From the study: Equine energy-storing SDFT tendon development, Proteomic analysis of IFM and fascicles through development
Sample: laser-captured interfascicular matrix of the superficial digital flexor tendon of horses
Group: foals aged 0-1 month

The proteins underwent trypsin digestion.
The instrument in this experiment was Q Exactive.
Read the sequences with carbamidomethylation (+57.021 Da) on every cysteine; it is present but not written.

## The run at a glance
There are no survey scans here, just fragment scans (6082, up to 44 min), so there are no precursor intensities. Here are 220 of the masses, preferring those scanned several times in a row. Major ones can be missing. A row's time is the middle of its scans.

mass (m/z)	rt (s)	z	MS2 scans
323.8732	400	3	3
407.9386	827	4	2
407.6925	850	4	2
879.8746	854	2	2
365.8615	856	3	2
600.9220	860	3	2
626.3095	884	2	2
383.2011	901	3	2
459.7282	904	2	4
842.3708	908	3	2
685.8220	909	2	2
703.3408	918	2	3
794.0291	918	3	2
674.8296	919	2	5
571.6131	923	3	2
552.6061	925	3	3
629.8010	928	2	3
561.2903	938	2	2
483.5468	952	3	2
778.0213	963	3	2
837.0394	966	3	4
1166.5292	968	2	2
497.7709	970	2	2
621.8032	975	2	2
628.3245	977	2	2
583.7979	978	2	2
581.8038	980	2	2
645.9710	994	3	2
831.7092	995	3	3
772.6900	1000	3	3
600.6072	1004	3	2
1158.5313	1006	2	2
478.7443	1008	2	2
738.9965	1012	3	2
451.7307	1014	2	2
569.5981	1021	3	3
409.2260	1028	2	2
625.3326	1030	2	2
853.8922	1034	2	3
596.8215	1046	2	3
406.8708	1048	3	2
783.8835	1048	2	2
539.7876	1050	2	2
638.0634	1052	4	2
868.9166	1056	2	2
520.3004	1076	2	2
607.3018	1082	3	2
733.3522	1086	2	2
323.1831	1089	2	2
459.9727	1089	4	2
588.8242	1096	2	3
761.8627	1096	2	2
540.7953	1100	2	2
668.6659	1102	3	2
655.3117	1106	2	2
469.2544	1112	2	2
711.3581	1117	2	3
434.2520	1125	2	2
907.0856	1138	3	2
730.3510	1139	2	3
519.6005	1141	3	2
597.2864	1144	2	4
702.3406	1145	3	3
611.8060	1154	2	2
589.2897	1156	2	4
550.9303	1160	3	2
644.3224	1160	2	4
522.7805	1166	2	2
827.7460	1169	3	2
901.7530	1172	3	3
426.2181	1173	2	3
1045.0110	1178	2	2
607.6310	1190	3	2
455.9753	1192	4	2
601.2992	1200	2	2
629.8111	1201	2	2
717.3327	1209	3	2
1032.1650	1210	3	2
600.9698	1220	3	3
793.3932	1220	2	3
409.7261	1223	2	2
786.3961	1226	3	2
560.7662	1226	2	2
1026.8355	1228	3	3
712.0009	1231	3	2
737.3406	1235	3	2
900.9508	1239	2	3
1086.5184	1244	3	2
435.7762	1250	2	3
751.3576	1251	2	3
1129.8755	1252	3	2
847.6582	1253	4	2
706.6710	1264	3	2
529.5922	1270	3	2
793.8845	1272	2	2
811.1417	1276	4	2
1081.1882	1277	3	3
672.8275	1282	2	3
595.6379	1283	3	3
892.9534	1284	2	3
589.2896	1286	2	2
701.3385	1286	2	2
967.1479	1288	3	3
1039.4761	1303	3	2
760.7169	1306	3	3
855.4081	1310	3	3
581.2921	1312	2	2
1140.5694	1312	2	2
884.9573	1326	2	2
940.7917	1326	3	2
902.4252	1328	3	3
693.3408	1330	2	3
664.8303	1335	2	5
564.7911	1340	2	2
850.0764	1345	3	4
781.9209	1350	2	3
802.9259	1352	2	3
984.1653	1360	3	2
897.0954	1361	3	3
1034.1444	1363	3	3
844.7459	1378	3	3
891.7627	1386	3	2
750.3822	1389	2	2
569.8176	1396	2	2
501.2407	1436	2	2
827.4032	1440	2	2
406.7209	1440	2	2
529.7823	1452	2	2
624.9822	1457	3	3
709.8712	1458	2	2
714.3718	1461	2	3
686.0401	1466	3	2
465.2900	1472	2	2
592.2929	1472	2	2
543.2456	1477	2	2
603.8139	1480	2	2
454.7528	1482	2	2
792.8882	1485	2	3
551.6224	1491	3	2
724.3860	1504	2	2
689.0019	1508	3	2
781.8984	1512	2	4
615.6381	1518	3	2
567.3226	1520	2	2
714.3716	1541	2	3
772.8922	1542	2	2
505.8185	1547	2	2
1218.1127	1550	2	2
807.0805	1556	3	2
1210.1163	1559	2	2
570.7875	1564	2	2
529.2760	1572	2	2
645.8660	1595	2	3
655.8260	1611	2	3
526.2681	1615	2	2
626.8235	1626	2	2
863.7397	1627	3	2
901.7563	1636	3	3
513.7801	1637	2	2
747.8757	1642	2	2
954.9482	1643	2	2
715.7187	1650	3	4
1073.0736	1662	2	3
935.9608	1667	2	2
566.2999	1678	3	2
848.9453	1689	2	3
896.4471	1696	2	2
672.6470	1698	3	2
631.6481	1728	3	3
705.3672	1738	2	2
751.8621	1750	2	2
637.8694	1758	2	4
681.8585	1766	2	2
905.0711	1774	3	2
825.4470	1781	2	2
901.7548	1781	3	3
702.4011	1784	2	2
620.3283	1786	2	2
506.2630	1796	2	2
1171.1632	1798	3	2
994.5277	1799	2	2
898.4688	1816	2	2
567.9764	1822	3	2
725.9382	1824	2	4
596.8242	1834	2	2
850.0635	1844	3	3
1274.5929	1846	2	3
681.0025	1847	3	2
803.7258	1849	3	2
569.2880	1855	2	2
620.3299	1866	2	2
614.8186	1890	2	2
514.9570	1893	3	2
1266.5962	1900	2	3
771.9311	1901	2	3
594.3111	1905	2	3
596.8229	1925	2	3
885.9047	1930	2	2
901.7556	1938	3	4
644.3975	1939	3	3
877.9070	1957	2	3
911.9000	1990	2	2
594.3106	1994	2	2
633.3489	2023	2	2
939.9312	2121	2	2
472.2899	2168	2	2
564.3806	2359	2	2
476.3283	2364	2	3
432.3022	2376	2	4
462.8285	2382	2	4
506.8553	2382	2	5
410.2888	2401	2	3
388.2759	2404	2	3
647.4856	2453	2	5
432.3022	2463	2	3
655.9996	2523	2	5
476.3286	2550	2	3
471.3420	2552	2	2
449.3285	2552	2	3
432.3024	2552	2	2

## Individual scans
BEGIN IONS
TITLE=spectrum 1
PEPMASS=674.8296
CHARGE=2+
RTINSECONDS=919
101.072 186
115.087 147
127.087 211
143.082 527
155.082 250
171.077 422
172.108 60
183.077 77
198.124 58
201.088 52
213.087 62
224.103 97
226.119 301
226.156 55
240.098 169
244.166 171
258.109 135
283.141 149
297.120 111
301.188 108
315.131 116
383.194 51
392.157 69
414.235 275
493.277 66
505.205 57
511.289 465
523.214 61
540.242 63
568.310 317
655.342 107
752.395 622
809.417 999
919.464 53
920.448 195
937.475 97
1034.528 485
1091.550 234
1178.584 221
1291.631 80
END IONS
What each peak is:
* 244.166 = y2 +PK
* 301.188 = y3 +G
* 414.235 = y4 +P(+15.99)
* 511.289 = y5 +P
* 568.310 = y6 +G
* 655.342 = y7 +S
* 752.395 = y8 +P
* 809.417 = y9 +G
* 937.475 = y10 +Q
* 1034.528 = y11 +P
* 1091.550 = y12 +G
* 1178.584 = y13 +S
* 1291.631 = y14 +P(+15.99)
* 171.077 = b2 +GP(+15.99)
* 258.109 = b3 +S
* 315.131 = b4 +G
* 540.242 = b6 +PQ
* 226.156 = y2-H2O
* 919.464 = y10-H2O
* 920.448 = y10-NH3
* 240.098 = b3-H2O
* 297.120 = b4-H2O
* 523.214 = b6-NH3
* 143.082 = a2
* 127.087 = GP-CO internal
* 155.082 = GP internal
* 183.077 = P(+15.99)S-H2O internal
* 198.124 = PQ-CO internal
* 201.088 = P(+15.99)S internal
* 226.119 = PQ internal
* 283.141 = GPQ internal
* 101.072 = imm(Q)
Ranked matches: {"GP(+15.99)SGPQGPSGPP(+15.99)GPK": "probable"}
Source protein: Collagen type I alpha 1 chain (COL1A1, A0A9L0RB71)

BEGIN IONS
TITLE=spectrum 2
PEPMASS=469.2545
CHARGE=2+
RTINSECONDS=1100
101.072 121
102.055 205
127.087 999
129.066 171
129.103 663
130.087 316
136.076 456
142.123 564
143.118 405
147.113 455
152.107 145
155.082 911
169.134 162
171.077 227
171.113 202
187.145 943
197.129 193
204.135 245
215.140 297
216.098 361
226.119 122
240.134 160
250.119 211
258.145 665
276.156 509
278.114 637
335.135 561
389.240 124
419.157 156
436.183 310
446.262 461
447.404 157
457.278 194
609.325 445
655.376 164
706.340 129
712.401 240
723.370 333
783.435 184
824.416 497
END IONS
What each peak is:
* 147.113 = y1 +K
* 276.156 = y2 +E
* 389.240 = y3 +I
* 446.262 = y4 +G
* 609.325 = y5 +Y
* 723.370 = y6 +N
* 824.416 = y7 +T
* 215.140 = b2 +IT
* 129.103 = y1-H2O
* 130.087 = y1-NH3
* 258.145 = y2-H2O
* 706.340 = y6-NH3
* 197.129 = b2-H2O
* 187.145 = a2
* 143.118 = GI-CO internal
* 171.113 = GI internal
* 216.098 = TN internal
* 250.119 = NY-CO internal
* 278.114 = NY internal
* 335.135 = NYG internal
* 436.183 = TNYG internal
* 102.055 = imm(E)
* 136.076 = imm(Y)
Ranked matches: {"ITNYGIEK": "secure"}
Source protein: Keratocan (KERA, A0A3Q2H3R3)

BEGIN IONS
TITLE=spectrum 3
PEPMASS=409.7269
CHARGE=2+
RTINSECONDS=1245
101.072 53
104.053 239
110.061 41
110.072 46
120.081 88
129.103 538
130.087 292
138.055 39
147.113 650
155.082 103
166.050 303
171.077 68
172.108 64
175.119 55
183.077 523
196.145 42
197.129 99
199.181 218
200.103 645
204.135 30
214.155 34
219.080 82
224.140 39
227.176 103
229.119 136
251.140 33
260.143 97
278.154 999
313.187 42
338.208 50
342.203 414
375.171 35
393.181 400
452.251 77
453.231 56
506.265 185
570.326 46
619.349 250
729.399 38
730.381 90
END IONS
What each peak is:
* 147.113 = y1 +K
* 278.154 = y2 +M
* 393.181 = y3 +D
* 506.265 = y4 +I
* 619.349 = y5 +L
* 200.103 = b2 +AQ
* 313.187 = b3 +L
* 129.103 = y1-H2O
* 130.087 = y1-NH3
* 260.143 = y2-H2O
* 375.171 = y3-H2O
* 729.399 = y6-H2O
* 730.381 = y6-NH3
* 183.077 = b2-NH3
* 172.108 = a2
* 199.181 = LI-CO internal
* 227.176 = LI internal
* 229.119 = ID internal
* 342.203 = LID internal
* 101.072 = imm(Q)
* 104.053 = imm(M)
Ranked matches: {"AQLIDMK": "secure"}
Source protein: Fibrinogen alpha chain (FGA, A0A3Q2HTG2)

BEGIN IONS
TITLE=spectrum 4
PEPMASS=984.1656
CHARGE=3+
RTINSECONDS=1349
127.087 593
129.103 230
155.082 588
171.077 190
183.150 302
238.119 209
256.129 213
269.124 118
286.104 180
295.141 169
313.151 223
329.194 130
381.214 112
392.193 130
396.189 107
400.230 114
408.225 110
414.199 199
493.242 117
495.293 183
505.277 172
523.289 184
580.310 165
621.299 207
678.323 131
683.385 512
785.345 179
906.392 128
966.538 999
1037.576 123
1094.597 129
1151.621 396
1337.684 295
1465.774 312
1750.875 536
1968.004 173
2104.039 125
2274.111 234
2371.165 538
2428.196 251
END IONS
What each peak is:
* 329.194 = y3 +GPR
* 400.230 = y4 +A
* 683.385 = y7 +P(+15.99)GI
* 966.538 = y10 +P(+15.99)GL
* 1037.576 = y11 +A
* 1094.597 = y12 +G
* 1151.621 = y13 +G
* 1337.684 = y15 +GE
* 1465.774 = y16 +K
* 1750.875 = y19 +P(+15.99)GD
* 2104.039 = y23
* 2274.111 = y25 +P(+15.99)G
* 2371.165 = y26 +P
* 2428.196 = y27 +G
* 155.082 = b2 +GP
* 256.129 = b3 +T
* 313.151 = b4 +G
* 523.289 = b6 +PI
* 580.310 = b7 +G
* 238.119 = b3-H2O
* 295.141 = b4-H2O
* 392.193 = b5-H2O
* 505.277 = b6-H2O
* 127.087 = a2
* 495.293 = a6
* 171.077 = P(+15.99)G internal
* 286.104 = P(+15.99)GD internal
* 381.214 = IGPP(+15.99) internal
* 396.189 = P(+15.99)GPAG internal
* 414.199 = P(+15.99)GDK internal
* 493.242 = PP(+15.99)GPAG internal
Ranked matches: {"GPTGPIGPP(+15.99)GPAGQP(+15.99)GDKGEGGAP(+15.99)GLP(+15.99)GIAGPR": "favoured"}
Source protein: Collagen type III alpha 1 chain (COL3A1, A0A9L0T3T3), if the peptide is right

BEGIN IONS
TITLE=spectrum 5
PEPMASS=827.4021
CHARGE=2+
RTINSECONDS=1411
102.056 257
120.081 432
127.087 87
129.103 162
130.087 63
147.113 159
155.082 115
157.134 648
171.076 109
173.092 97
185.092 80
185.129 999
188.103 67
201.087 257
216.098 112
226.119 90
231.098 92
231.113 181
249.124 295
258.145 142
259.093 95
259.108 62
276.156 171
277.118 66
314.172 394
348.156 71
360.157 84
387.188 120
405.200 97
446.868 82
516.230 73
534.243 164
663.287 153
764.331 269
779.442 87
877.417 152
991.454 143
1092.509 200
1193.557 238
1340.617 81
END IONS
What each peak is:
* 147.113 = y1 +K
* 276.156 = y2 +E
* 405.200 = y3 +E
* 534.243 = y4 +E
* 663.287 = y5 +E
* 764.331 = y6 +T
* 877.417 = y7 +L
* 991.454 = y8 +N
* 1092.509 = y9 +T
* 1193.557 = y10 +T
* 1340.617 = y11 +F
* 185.129 = b2 +IA
* 314.172 = b3 +E
* 129.103 = y1-H2O
* 130.087 = y1-NH3
* 258.145 = y2-H2O
* 387.188 = y3-H2O
* 516.230 = y4-H2O
* 157.134 = a2
* 173.092 = AE-CO internal
* 188.103 = TN-CO internal
* 201.087 = AE internal
* 216.098 = TN internal
* 231.098 = TE internal
* 231.113 = FT-H2O internal
* 249.124 = FT internal
* 259.093 = EE internal
* 259.108 = EF-H2O internal
* 277.118 = EF internal
* 348.156 = AEF internal
* 102.056 = imm(E)
* 120.081 = imm(F)
Ranked matches: {"IAEFTTNLTEEEEK": "secure"}
Source protein: Myosin-9 (MYH9, F6X485)

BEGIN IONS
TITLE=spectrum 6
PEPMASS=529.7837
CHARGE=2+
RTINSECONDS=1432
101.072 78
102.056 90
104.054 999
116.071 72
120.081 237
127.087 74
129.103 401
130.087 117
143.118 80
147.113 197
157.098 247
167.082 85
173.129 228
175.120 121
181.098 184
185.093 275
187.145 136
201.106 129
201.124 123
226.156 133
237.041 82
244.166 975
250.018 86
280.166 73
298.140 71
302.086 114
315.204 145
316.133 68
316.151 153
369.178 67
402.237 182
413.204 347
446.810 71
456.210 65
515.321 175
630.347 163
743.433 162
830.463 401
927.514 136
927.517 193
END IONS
What each peak is:
* 147.113 = y1 +K
* 244.166 = y2 +P
* 315.204 = y3 +A
* 402.237 = y4 +S
* 515.321 = y5 +I
* 630.347 = y6 +D
* 743.433 = y7 +L
* 830.463 = y8 +S
* 927.514 = y9 +P
* 316.133 = b3 +MPS
* 129.103 = y1-H2O
* 130.087 = y1-NH3
* 226.156 = y2-H2O
* 201.106 = a2
* 157.098 = PS-CO internal
* 167.082 = PS-H2O internal
* 173.129 = SL-CO internal
* 185.093 = PS internal
* 201.124 = SL internal
* 298.140 = SLD-H2O internal
* 316.151 = SLD internal
* 413.204 = PSLD internal
* 104.054 = imm(M)
Ranked matches: {"MPSLDISAPK": "secure"}
Source protein: AHNAK nucleoprotein (AHNAK, A0A3Q2HJF2)

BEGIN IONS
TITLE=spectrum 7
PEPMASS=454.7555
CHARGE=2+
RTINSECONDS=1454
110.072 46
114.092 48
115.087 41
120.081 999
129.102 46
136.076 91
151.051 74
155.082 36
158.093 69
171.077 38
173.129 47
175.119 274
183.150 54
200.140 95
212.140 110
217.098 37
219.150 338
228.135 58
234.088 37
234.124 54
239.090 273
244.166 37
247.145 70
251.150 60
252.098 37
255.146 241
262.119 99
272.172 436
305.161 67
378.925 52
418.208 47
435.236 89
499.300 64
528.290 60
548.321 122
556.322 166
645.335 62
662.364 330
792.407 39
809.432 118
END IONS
What each peak is:
* 175.119 = y1 +R
* 272.172 = y2 +P
* 435.236 = y3 +Y
* 548.321 = y4 +L
* 662.364 = y5 +N
* 809.432 = y6 +F
* 247.145 = b2 +VF
* 158.093 = y1-NH3
* 255.146 = y2-NH3
* 418.208 = y3-NH3
* 645.335 = y5-NH3
* 792.407 = y6-NH3
* 219.150 = a2
* 200.140 = NL-CO internal
* 228.135 = NL internal
* 234.124 = FN-CO internal
* 262.119 = FN internal
* 120.081 = imm(F)
* 136.076 = imm(Y)
Ranked matches: {"VFNLYPR": "secure"}
Source protein: Dihydropyrimidinase-related protein 2 (DPYSL2, A0A9L0SPS8)

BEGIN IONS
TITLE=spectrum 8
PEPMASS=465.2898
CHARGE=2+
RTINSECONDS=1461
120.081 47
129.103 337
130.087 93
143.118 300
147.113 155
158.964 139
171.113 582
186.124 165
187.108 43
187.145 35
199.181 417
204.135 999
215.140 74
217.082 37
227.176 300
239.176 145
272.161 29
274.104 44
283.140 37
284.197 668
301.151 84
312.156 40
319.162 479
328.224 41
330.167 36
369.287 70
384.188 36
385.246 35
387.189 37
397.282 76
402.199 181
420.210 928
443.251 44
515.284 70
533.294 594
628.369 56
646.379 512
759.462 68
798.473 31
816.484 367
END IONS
What each peak is:
* 147.113 = y1 +K
* 204.135 = y2 +G
* 319.162 = y3 +D
* 420.210 = y4 +T
* 533.294 = y5 +I
* 646.379 = y6 +L
* 759.462 = y7 +I
* 816.484 = y8 +G
* 171.113 = b2 +IG
* 284.197 = b3 +I
* 397.282 = b4 +L
* 129.103 = y1-H2O
* 130.087 = y1-NH3
* 186.124 = y2-H2O
* 187.108 = y2-NH3
* 301.151 = y3-H2O
* 402.199 = y4-H2O
* 515.284 = y5-H2O
* 628.369 = y6-H2O
* 798.473 = y8-H2O
* 143.118 = a2
* 369.287 = a4
* 187.145 = IT-CO internal
* 199.181 = IL-CO internal
* 215.140 = IT internal
* 217.082 = TD internal
* 227.176 = IL internal
* 274.104 = TDG internal
* 312.156 = ITD-H2O internal
* 328.224 = LIT internal
* 330.167 = ITD internal
* 387.189 = ITDG internal
* 443.251 = LITD internal
Ranked matches: {"IGILITDGK": "secure"}
Source protein: Collagen alpha-1(XIV) chain (COL14A1, A0A9L0RD15)

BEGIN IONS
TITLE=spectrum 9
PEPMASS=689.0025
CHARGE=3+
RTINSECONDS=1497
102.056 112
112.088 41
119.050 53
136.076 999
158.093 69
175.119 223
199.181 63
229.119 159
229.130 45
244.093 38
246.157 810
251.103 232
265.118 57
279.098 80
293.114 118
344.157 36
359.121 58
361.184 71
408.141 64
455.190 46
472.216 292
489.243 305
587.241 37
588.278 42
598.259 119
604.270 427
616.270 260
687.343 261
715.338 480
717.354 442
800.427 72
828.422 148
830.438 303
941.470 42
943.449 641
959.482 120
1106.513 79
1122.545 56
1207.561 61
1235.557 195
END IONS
What each peak is:
* 175.119 = y1 +R
* 246.157 = y2 +A
* 361.184 = y3 +D
* 489.243 = y4 +Q
* 604.270 = y5 +D
* 717.354 = y6 +I
* 830.438 = y7 +L
* 959.482 = y8 +E
* 1122.545 = y9 +Y
* 472.216 = b4
* 616.270 = b6 +GS
* 715.338 = b7 +V
* 828.422 = b8 +I
* 943.449 = b9 +D
* 1106.513 = b10 +Y
* 1235.557 = b11 +E
* 158.093 = y1-NH3
* 229.130 = y2-NH3
* 344.157 = y3-NH3
* 587.241 = y5-NH3
* 941.470 = y8-H2O
* 455.190 = b4-NH3
* 598.259 = b6-H2O
* 588.278 = a6
* 687.343 = a7
* 800.427 = a8
* 1207.561 = a11
* 229.119 = ID internal
* 244.093 = DQ internal
* 251.103 = DY-CO internal
* 265.118 = YE-CO internal
* 279.098 = DY internal
* 293.114 = YE internal
* 359.121 = DQD internal
* 408.141 = DYE internal
* 102.056 = imm(E)
* 112.088 = imm(R-NH3)
* 136.076 = imm(Y)
Ranked matches: {"RAEDGSVIDYELIDQDAR": "secure"}
Source protein: Annexin (ANXA2, A0A9L0RJG1)

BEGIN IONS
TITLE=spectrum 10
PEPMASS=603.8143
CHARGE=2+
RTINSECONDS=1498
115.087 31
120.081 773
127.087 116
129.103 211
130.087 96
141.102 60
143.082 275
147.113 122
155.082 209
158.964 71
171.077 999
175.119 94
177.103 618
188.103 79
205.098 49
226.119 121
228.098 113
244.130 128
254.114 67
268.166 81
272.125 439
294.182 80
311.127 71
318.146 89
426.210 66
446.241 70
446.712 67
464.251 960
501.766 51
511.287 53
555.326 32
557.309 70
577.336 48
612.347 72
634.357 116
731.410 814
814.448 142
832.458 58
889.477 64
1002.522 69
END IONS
What each peak is:
* 147.113 = y1 +K
* 294.182 = y2 +F
* 464.251 = y4 +P(+15.99)G
* 577.336 = y5 +L
* 634.357 = y6 +G
* 731.410 = y7 +P
* 832.458 = y8 +T
* 889.477 = y9 +G
* 1002.522 = y10 +P(+15.99)
* 501.766 = y10 2+
* 205.098 = b2 +GF
* 318.146 = b3 +P(+15.99)
* 129.103 = y1-H2O
* 130.087 = y1-NH3
* 446.241 = y4-H2O
* 814.448 = y8-H2O
* 177.103 = a2
* 127.087 = PG-CO internal
* 143.082 = P(+15.99)G-CO internal
* 155.082 = PG internal
* 171.077 = P(+15.99)G internal
* 254.114 = P(+15.99)GT-H2O internal
* 268.166 = PGL internal
* 272.125 = P(+15.99)GT internal
* 120.081 = imm(F)
Ranked matches: {"GFP(+15.99)GTPGLP(+15.99)GFK": "favoured"}
Source protein: Collagen type I alpha 2 chain (COL1A2, F6RTI8), if the peptide is right

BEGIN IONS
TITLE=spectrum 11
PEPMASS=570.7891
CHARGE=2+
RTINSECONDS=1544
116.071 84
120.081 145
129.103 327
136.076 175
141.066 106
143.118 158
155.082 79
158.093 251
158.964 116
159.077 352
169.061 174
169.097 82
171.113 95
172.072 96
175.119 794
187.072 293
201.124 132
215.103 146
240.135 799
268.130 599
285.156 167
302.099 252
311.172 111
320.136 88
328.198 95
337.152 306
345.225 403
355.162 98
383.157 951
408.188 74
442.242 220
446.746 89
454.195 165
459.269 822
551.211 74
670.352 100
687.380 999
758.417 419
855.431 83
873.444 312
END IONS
What each peak is:
* 175.119 = y1 +R
* 345.225 = y3 +GL
* 459.269 = y4 +N
* 687.380 = y6 +DI
* 758.417 = y7 +A
* 873.444 = y8 +D
* 169.061 = b2 +(-17.03)-QG
* 268.130 = b3 +V
* 383.157 = b4 +D
* 454.195 = b5 +A
* 158.093 = y1-NH3
* 328.198 = y3-NH3
* 442.242 = y4-NH3
* 670.352 = y6-NH3
* 855.431 = y8-H2O
* 551.211 = b6-H2O
* 141.066 = a2
* 240.135 = a3
* 355.162 = a4
* 143.118 = GL-CO internal
* 159.077 = DA-CO internal
* 171.113 = GL internal
* 172.072 = NG internal
* 187.072 = DA internal
* 215.103 = VD internal
* 285.156 = ING internal
* 302.099 = DAD internal
Ranked matches: {"(-17.03)-QGVDADINGLR": "secure"}
Source protein: Keratin, type I cytoskeletal 9 (KRT9, P35527, Homo sapiens) (or a close relative), a common contaminant

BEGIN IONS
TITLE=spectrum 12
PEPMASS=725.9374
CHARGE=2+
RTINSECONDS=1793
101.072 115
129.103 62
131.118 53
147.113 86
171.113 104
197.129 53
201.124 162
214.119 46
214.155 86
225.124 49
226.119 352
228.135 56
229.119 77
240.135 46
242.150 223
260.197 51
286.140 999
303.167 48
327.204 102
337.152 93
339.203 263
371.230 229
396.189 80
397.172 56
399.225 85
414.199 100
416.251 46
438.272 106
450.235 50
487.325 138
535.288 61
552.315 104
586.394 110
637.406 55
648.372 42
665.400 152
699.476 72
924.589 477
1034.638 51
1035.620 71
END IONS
What each peak is:
* 147.113 = y1 +K
* 260.197 = y2 +L
* 487.325 = y4 +NL
* 586.394 = y5 +V
* 699.476 = y6 +I
* 924.589 = y8 +PQ
* 171.113 = b2 +IG
* 286.140 = b3 +D
* 399.225 = b4 +L
* 129.103 = y1-H2O
* 1035.620 = y9-NH3
* 371.230 = a4
* 201.124 = DL-CO internal
* 214.119 = VN internal
* 214.155 = LQ-CO internal
* 226.119 = QP internal
* 228.135 = NL internal
* 229.119 = DL internal
* 242.150 = LQ internal
* 327.204 = IVN internal
* 339.203 = LQP internal
* 414.199 = GDLQ internal
* 438.272 = PQIV internal
* 552.315 = PQIVN internal
* 665.400 = PQIVNL internal
* 101.072 = imm(Q)
Ranked matches: {"IGDLQPQIVNLLK": "secure"}
Source protein: Collagen alpha-3(VI) chain (COL6A3, A0A5F5PTP6)

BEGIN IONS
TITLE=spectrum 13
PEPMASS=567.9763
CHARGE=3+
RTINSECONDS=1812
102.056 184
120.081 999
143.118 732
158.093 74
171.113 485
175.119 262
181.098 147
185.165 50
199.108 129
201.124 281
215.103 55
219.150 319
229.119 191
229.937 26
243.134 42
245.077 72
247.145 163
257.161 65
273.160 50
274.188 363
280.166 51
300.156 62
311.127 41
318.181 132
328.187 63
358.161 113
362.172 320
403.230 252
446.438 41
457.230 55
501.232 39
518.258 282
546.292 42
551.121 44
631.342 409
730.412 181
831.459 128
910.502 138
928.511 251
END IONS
What each peak is:
* 175.119 = y1 +R
* 274.188 = y2 +V
* 403.230 = y3 +E
* 518.258 = y4 +D
* 631.342 = y5 +I
* 730.412 = y6 +V
* 831.459 = y7 +T
* 928.511 = y8 +P
* 171.113 = b2 +AV
* 318.181 = b3 +F
* 158.093 = y1-NH3
* 257.161 = y2-NH3
* 501.232 = y4-NH3
* 910.502 = y8-H2O
* 143.118 = a2
* 181.098 = PT-H2O internal
* 199.108 = PT internal
* 201.124 = TV internal
* 215.103 = VD internal
* 219.150 = VF-CO internal
* 229.119 = DL internal
* 243.134 = LE internal
* 245.077 = DE internal
* 247.145 = VF internal
* 328.187 = VDL internal
* 358.161 = DLE internal
* 362.172 = FVD internal
* 457.230 = VDLE internal
* 102.056 = imm(E)
* 120.081 = imm(F)
Ranked matches: {"AVFVDLEPTVIDEVR": "secure"}
Source protein: Uncharacterized protein (F7ANC9)

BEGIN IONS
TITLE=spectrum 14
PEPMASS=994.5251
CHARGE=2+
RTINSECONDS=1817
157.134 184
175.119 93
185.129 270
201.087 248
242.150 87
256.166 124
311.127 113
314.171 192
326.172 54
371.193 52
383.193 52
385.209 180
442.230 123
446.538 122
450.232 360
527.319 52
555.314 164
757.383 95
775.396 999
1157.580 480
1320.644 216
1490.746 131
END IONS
What each peak is:
* 175.119 = y1 +R
* 450.232 = y4 +STS
* 775.396 = y7 +PLD
* 1157.580 = y11
* 1320.644 = y12 +Y
* 1490.746 = y14 +GI
* 185.129 = b2 +AI
* 256.166 = b3 +A
* 385.209 = b4 +E
* 555.314 = b6 +LG
* 757.383 = y7-H2O
* 157.134 = a2
* 527.319 = a6
* 201.087 = AE internal
* 314.171 = IAE internal
* 326.172 = DPL internal
* 371.193 = AELG internal
* 383.193 = PAVD internal
Ranked matches: {"AIAELGIYPAVDPLDSTSR": "secure"}
Source protein: H(+)-transporting two-sector ATPase (ATP5F1B, A0A9L0TKA3)

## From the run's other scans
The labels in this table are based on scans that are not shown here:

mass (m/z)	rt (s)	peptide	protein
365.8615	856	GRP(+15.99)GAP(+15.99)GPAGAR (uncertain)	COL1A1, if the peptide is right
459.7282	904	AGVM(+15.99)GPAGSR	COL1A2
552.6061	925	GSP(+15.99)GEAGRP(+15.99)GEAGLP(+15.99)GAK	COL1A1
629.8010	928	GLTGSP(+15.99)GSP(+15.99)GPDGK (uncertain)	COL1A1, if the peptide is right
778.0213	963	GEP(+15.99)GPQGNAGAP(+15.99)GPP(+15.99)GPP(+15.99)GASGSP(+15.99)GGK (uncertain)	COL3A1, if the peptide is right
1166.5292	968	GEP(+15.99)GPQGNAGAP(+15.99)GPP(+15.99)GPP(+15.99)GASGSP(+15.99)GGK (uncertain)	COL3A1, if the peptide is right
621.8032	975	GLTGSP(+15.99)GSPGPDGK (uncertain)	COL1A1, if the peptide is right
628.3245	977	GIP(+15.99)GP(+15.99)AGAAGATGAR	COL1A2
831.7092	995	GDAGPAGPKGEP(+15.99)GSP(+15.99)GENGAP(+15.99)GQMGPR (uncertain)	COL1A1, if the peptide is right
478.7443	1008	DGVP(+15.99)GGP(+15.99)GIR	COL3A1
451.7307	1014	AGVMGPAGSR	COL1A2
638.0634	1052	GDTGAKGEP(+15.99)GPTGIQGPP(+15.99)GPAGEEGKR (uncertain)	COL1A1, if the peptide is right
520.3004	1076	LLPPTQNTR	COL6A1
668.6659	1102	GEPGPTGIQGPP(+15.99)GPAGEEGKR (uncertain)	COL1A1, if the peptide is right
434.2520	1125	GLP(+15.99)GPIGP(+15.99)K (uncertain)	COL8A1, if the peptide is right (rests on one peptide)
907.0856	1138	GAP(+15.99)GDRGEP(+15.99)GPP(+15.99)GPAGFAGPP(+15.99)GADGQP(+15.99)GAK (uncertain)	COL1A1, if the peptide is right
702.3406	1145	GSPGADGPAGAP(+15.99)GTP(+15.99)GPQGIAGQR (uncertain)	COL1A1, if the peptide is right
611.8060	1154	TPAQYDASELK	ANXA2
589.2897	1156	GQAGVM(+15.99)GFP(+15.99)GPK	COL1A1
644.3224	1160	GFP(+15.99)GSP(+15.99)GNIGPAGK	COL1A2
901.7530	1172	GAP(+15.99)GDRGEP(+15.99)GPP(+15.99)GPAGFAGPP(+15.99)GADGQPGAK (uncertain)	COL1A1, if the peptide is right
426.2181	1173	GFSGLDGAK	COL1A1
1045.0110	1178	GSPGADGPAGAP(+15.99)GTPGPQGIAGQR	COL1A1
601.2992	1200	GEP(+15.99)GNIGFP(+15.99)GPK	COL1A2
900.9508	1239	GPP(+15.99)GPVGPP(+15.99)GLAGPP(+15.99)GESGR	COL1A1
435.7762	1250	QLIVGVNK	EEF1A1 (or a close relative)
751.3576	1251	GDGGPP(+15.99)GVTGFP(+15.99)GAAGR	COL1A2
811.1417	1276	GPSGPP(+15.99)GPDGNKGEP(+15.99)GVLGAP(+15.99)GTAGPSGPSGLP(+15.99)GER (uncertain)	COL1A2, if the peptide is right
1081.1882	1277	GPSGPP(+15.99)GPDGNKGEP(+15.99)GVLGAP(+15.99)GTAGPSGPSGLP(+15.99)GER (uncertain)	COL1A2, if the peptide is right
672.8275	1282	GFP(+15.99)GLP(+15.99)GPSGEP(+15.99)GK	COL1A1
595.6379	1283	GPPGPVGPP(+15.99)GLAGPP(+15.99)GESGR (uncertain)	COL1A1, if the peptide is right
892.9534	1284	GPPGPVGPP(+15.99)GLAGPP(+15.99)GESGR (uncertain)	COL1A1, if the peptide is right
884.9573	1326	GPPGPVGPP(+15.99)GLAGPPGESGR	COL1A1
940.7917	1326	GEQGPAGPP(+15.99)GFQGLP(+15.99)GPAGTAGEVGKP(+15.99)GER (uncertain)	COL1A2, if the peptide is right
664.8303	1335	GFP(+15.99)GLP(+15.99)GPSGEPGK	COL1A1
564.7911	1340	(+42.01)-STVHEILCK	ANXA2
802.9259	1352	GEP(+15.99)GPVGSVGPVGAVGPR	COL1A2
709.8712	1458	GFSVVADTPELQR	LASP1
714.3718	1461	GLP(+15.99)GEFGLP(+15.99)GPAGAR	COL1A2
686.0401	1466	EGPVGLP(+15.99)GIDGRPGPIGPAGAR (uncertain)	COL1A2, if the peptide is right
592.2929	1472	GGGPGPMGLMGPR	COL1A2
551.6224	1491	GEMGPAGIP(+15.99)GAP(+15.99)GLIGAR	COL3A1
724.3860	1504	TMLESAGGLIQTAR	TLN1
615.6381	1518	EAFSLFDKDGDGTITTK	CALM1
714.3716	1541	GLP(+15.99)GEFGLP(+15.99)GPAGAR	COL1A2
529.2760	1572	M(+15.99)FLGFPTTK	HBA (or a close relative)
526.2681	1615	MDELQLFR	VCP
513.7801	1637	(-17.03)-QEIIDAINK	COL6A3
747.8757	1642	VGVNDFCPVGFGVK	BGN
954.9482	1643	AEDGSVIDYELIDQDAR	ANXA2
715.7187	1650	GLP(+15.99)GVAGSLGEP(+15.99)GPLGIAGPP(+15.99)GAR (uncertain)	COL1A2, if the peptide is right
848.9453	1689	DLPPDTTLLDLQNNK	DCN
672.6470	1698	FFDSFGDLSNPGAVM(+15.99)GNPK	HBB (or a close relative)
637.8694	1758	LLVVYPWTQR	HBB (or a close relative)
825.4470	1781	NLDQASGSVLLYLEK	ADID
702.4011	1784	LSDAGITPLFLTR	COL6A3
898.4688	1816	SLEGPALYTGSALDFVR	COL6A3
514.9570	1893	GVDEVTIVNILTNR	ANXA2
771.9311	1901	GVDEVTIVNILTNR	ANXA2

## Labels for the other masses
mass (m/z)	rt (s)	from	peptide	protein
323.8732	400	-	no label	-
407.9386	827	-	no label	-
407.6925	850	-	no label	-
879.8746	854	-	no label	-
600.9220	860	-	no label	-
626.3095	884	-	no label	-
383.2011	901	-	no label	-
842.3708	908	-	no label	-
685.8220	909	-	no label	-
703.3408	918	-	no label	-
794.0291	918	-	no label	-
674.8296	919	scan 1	GP(+15.99)SGPQGPSGPP(+15.99)GPK	COL1A1
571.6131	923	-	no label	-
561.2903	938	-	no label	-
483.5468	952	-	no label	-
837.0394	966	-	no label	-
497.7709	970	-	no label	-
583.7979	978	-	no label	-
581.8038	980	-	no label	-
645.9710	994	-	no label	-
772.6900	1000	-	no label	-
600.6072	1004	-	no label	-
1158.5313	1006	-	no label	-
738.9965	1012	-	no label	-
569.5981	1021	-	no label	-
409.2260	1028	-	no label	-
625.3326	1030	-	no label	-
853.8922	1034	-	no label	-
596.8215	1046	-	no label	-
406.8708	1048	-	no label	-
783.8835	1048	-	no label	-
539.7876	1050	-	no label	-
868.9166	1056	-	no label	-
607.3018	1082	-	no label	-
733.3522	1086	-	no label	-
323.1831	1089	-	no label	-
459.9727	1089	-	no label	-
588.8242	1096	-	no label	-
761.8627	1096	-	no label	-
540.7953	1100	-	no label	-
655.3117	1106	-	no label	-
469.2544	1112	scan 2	ITNYGIEK	KERA
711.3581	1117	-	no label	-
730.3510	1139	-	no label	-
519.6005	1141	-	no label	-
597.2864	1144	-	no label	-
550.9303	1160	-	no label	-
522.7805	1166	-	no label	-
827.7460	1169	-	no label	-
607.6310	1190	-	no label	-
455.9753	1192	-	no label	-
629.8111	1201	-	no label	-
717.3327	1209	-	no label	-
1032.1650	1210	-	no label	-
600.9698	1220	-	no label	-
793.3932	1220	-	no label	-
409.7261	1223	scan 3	AQLIDMK	FGA
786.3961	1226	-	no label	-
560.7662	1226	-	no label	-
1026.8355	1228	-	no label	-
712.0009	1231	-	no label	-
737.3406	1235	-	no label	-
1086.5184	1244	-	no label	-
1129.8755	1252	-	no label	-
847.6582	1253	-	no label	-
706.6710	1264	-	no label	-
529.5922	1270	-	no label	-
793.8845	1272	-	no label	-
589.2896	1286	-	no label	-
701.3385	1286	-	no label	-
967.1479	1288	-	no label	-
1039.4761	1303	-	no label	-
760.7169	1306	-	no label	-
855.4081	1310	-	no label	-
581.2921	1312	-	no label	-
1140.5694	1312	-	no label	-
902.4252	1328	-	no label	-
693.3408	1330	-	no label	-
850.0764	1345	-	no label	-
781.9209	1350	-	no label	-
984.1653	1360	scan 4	GPTGPIGPP(+15.99)GPAGQP(+15.99)GDKGEGGAP(+15.99)GLP(+15.99)GIAGPR (uncertain)	COL3A1, if the peptide is right
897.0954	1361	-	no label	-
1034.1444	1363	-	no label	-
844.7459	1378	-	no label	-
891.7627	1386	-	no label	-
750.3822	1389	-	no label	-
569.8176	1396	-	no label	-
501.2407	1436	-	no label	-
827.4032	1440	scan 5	IAEFTTNLTEEEEK	MYH9
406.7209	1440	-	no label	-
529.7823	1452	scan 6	MPSLDISAPK	AHNAK
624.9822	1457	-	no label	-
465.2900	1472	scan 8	IGILITDGK	COL14A1
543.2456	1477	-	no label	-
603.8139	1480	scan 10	GFP(+15.99)GTPGLP(+15.99)GFK (uncertain)	COL1A2, if the peptide is right
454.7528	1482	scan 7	VFNLYPR	DPYSL2
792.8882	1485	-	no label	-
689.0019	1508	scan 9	RAEDGSVIDYELIDQDAR	ANXA2
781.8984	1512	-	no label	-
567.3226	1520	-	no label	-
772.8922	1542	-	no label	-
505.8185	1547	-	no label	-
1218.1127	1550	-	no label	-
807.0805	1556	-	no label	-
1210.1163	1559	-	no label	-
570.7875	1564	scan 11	(-17.03)-QGVDADINGLR	KRT9 of Homo sapiens (or a close relative), a contaminant
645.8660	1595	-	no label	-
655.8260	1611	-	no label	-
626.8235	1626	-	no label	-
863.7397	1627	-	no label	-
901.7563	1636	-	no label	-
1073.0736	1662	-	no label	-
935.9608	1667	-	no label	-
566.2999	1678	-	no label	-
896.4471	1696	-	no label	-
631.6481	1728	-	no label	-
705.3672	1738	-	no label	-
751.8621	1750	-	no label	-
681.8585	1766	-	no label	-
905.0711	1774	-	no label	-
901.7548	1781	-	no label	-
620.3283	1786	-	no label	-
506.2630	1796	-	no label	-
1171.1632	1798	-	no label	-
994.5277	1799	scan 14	AIAELGIYPAVDPLDSTSR	ATP5F1B
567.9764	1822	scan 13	AVFVDLEPTVIDEVR	Uncharacterized protein (F7ANC9)
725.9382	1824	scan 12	IGDLQPQIVNLLK	COL6A3
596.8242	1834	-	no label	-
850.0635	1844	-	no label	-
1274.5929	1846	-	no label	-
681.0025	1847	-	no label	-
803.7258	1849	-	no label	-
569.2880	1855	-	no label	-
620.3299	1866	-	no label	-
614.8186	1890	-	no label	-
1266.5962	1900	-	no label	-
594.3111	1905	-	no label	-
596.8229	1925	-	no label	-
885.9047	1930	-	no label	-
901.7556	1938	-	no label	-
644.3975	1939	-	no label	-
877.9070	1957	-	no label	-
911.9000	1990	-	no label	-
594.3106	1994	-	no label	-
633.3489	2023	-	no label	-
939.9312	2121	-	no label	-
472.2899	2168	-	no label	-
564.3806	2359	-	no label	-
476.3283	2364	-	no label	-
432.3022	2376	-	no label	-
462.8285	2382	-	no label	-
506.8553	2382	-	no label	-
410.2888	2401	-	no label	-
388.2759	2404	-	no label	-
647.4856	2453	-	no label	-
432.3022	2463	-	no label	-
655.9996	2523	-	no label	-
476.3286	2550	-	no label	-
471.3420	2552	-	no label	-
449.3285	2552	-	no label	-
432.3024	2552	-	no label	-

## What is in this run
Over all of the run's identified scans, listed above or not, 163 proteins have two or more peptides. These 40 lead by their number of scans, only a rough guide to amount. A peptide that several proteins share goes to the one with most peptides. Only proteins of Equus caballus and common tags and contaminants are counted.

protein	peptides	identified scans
Collagen type I alpha 1 chain (COL1A1, A0A9L0RB71)	55	192
Collagen type I alpha 2 chain (COL1A2, F6RTI8)	40	88
Collagen alpha-3(VI) chain (COL6A3, A0A5F5PTP6)	60	74
Collagen type III alpha 1 chain (COL3A1, A0A9L0T3T3)	38	58
AHNAK nucleoprotein (AHNAK, A0A3Q2HJF2)	52	53
Fibrillin-1 (FBN1, F7CKI7)	50	53
Actin, cytoplasmic 1 (ACTB, P60708)	24	50
Collagen alpha-1(XIV) chain (COL14A1, A0A9L0RD15)	36	49
Vimentin (VIM, F7B5C4)	34	49
Filamin A (FLNA, F7BH02)	44	46
Collagen alpha-1(XII) chain (COL12A1, A0A3Q2HPX3)	36	39
Prelamin-A/C (LMNA, A0A9L0R6R8)	31	36
Annexin (ANXA2, A0A9L0RJG1)	18	28
Basement membrane-specific heparan sulfate proteoglycan core protein (HSPG2, F7DMY7)	25	27
Collagen alpha-2(VI) chain (COL6A2, A0A9L0T114)	23	26
Myosin-9 (MYH9, F6X485)	24	25
Myosin-11 (MYH11, A0A9L0S090)	19	19
Keratin, type I cytoskeletal 10 (KRT10, P13645, Homo sapiens), a common contaminant	16	19
Fibronectin (FN1, Q28377)	17	17
Plectin (PLEC, A0A9L0RSR0)	17	17
Keratin, type II cytoskeletal 2 epidermal (KRT2, P35908, Homo sapiens), a common contaminant	16	16
Vinculin (VCL, A0A9L0RX02)	16	16
Collagen alpha-1(VI) chain (COL6A1, A0A3Q2KM06)	13	16
Spectrin alpha chain, non-erythrocytic 1 (SPTAN1, F6UPM7)	15	15
Hemoglobin subunit beta (HBB, P02062)	8	15
Tropomyosin alpha-4 chain (TPM4, P02561)	13	13
Laminin subunit beta 2 (LAMB2, F7BK38)	12	13
Laminin subunit gamma-1 (LAMC1, F7CV04)	11	13
Fibrinogen alpha chain (FGA, A0A3Q2HTG2)	11	13
Heat shock protein family A (Hsp70) member 1B (HSPA1B, A0A9L0T578)	10	13
Transgelin (SIDT2, A0A5F5PZ70)	10	13
Keratin, type II cytoskeletal 1 (KRT1, P04264, Homo sapiens), a common contaminant	12	12
Histone H4 (A0A9L0RSJ9)	7	12
Fibromodulin (FMOD, A2Q126)	7	12
Annexin A1 (ANXA1, Q8HZM6)	11	11
F-actin cross-linking protein (ACTN4, A0A3Q2I5S8)	11	11
Keratin, type I cytoskeletal 9 (KRT9, P35527, Homo sapiens), a common contaminant	10	11
Cartilage oligomeric matrix protein (COMP, F6U3D3)	9	11
Decorin (DCN, O46542)	8	11
Histone H2B (H2AC8, A0A9L0R2L2)	7	11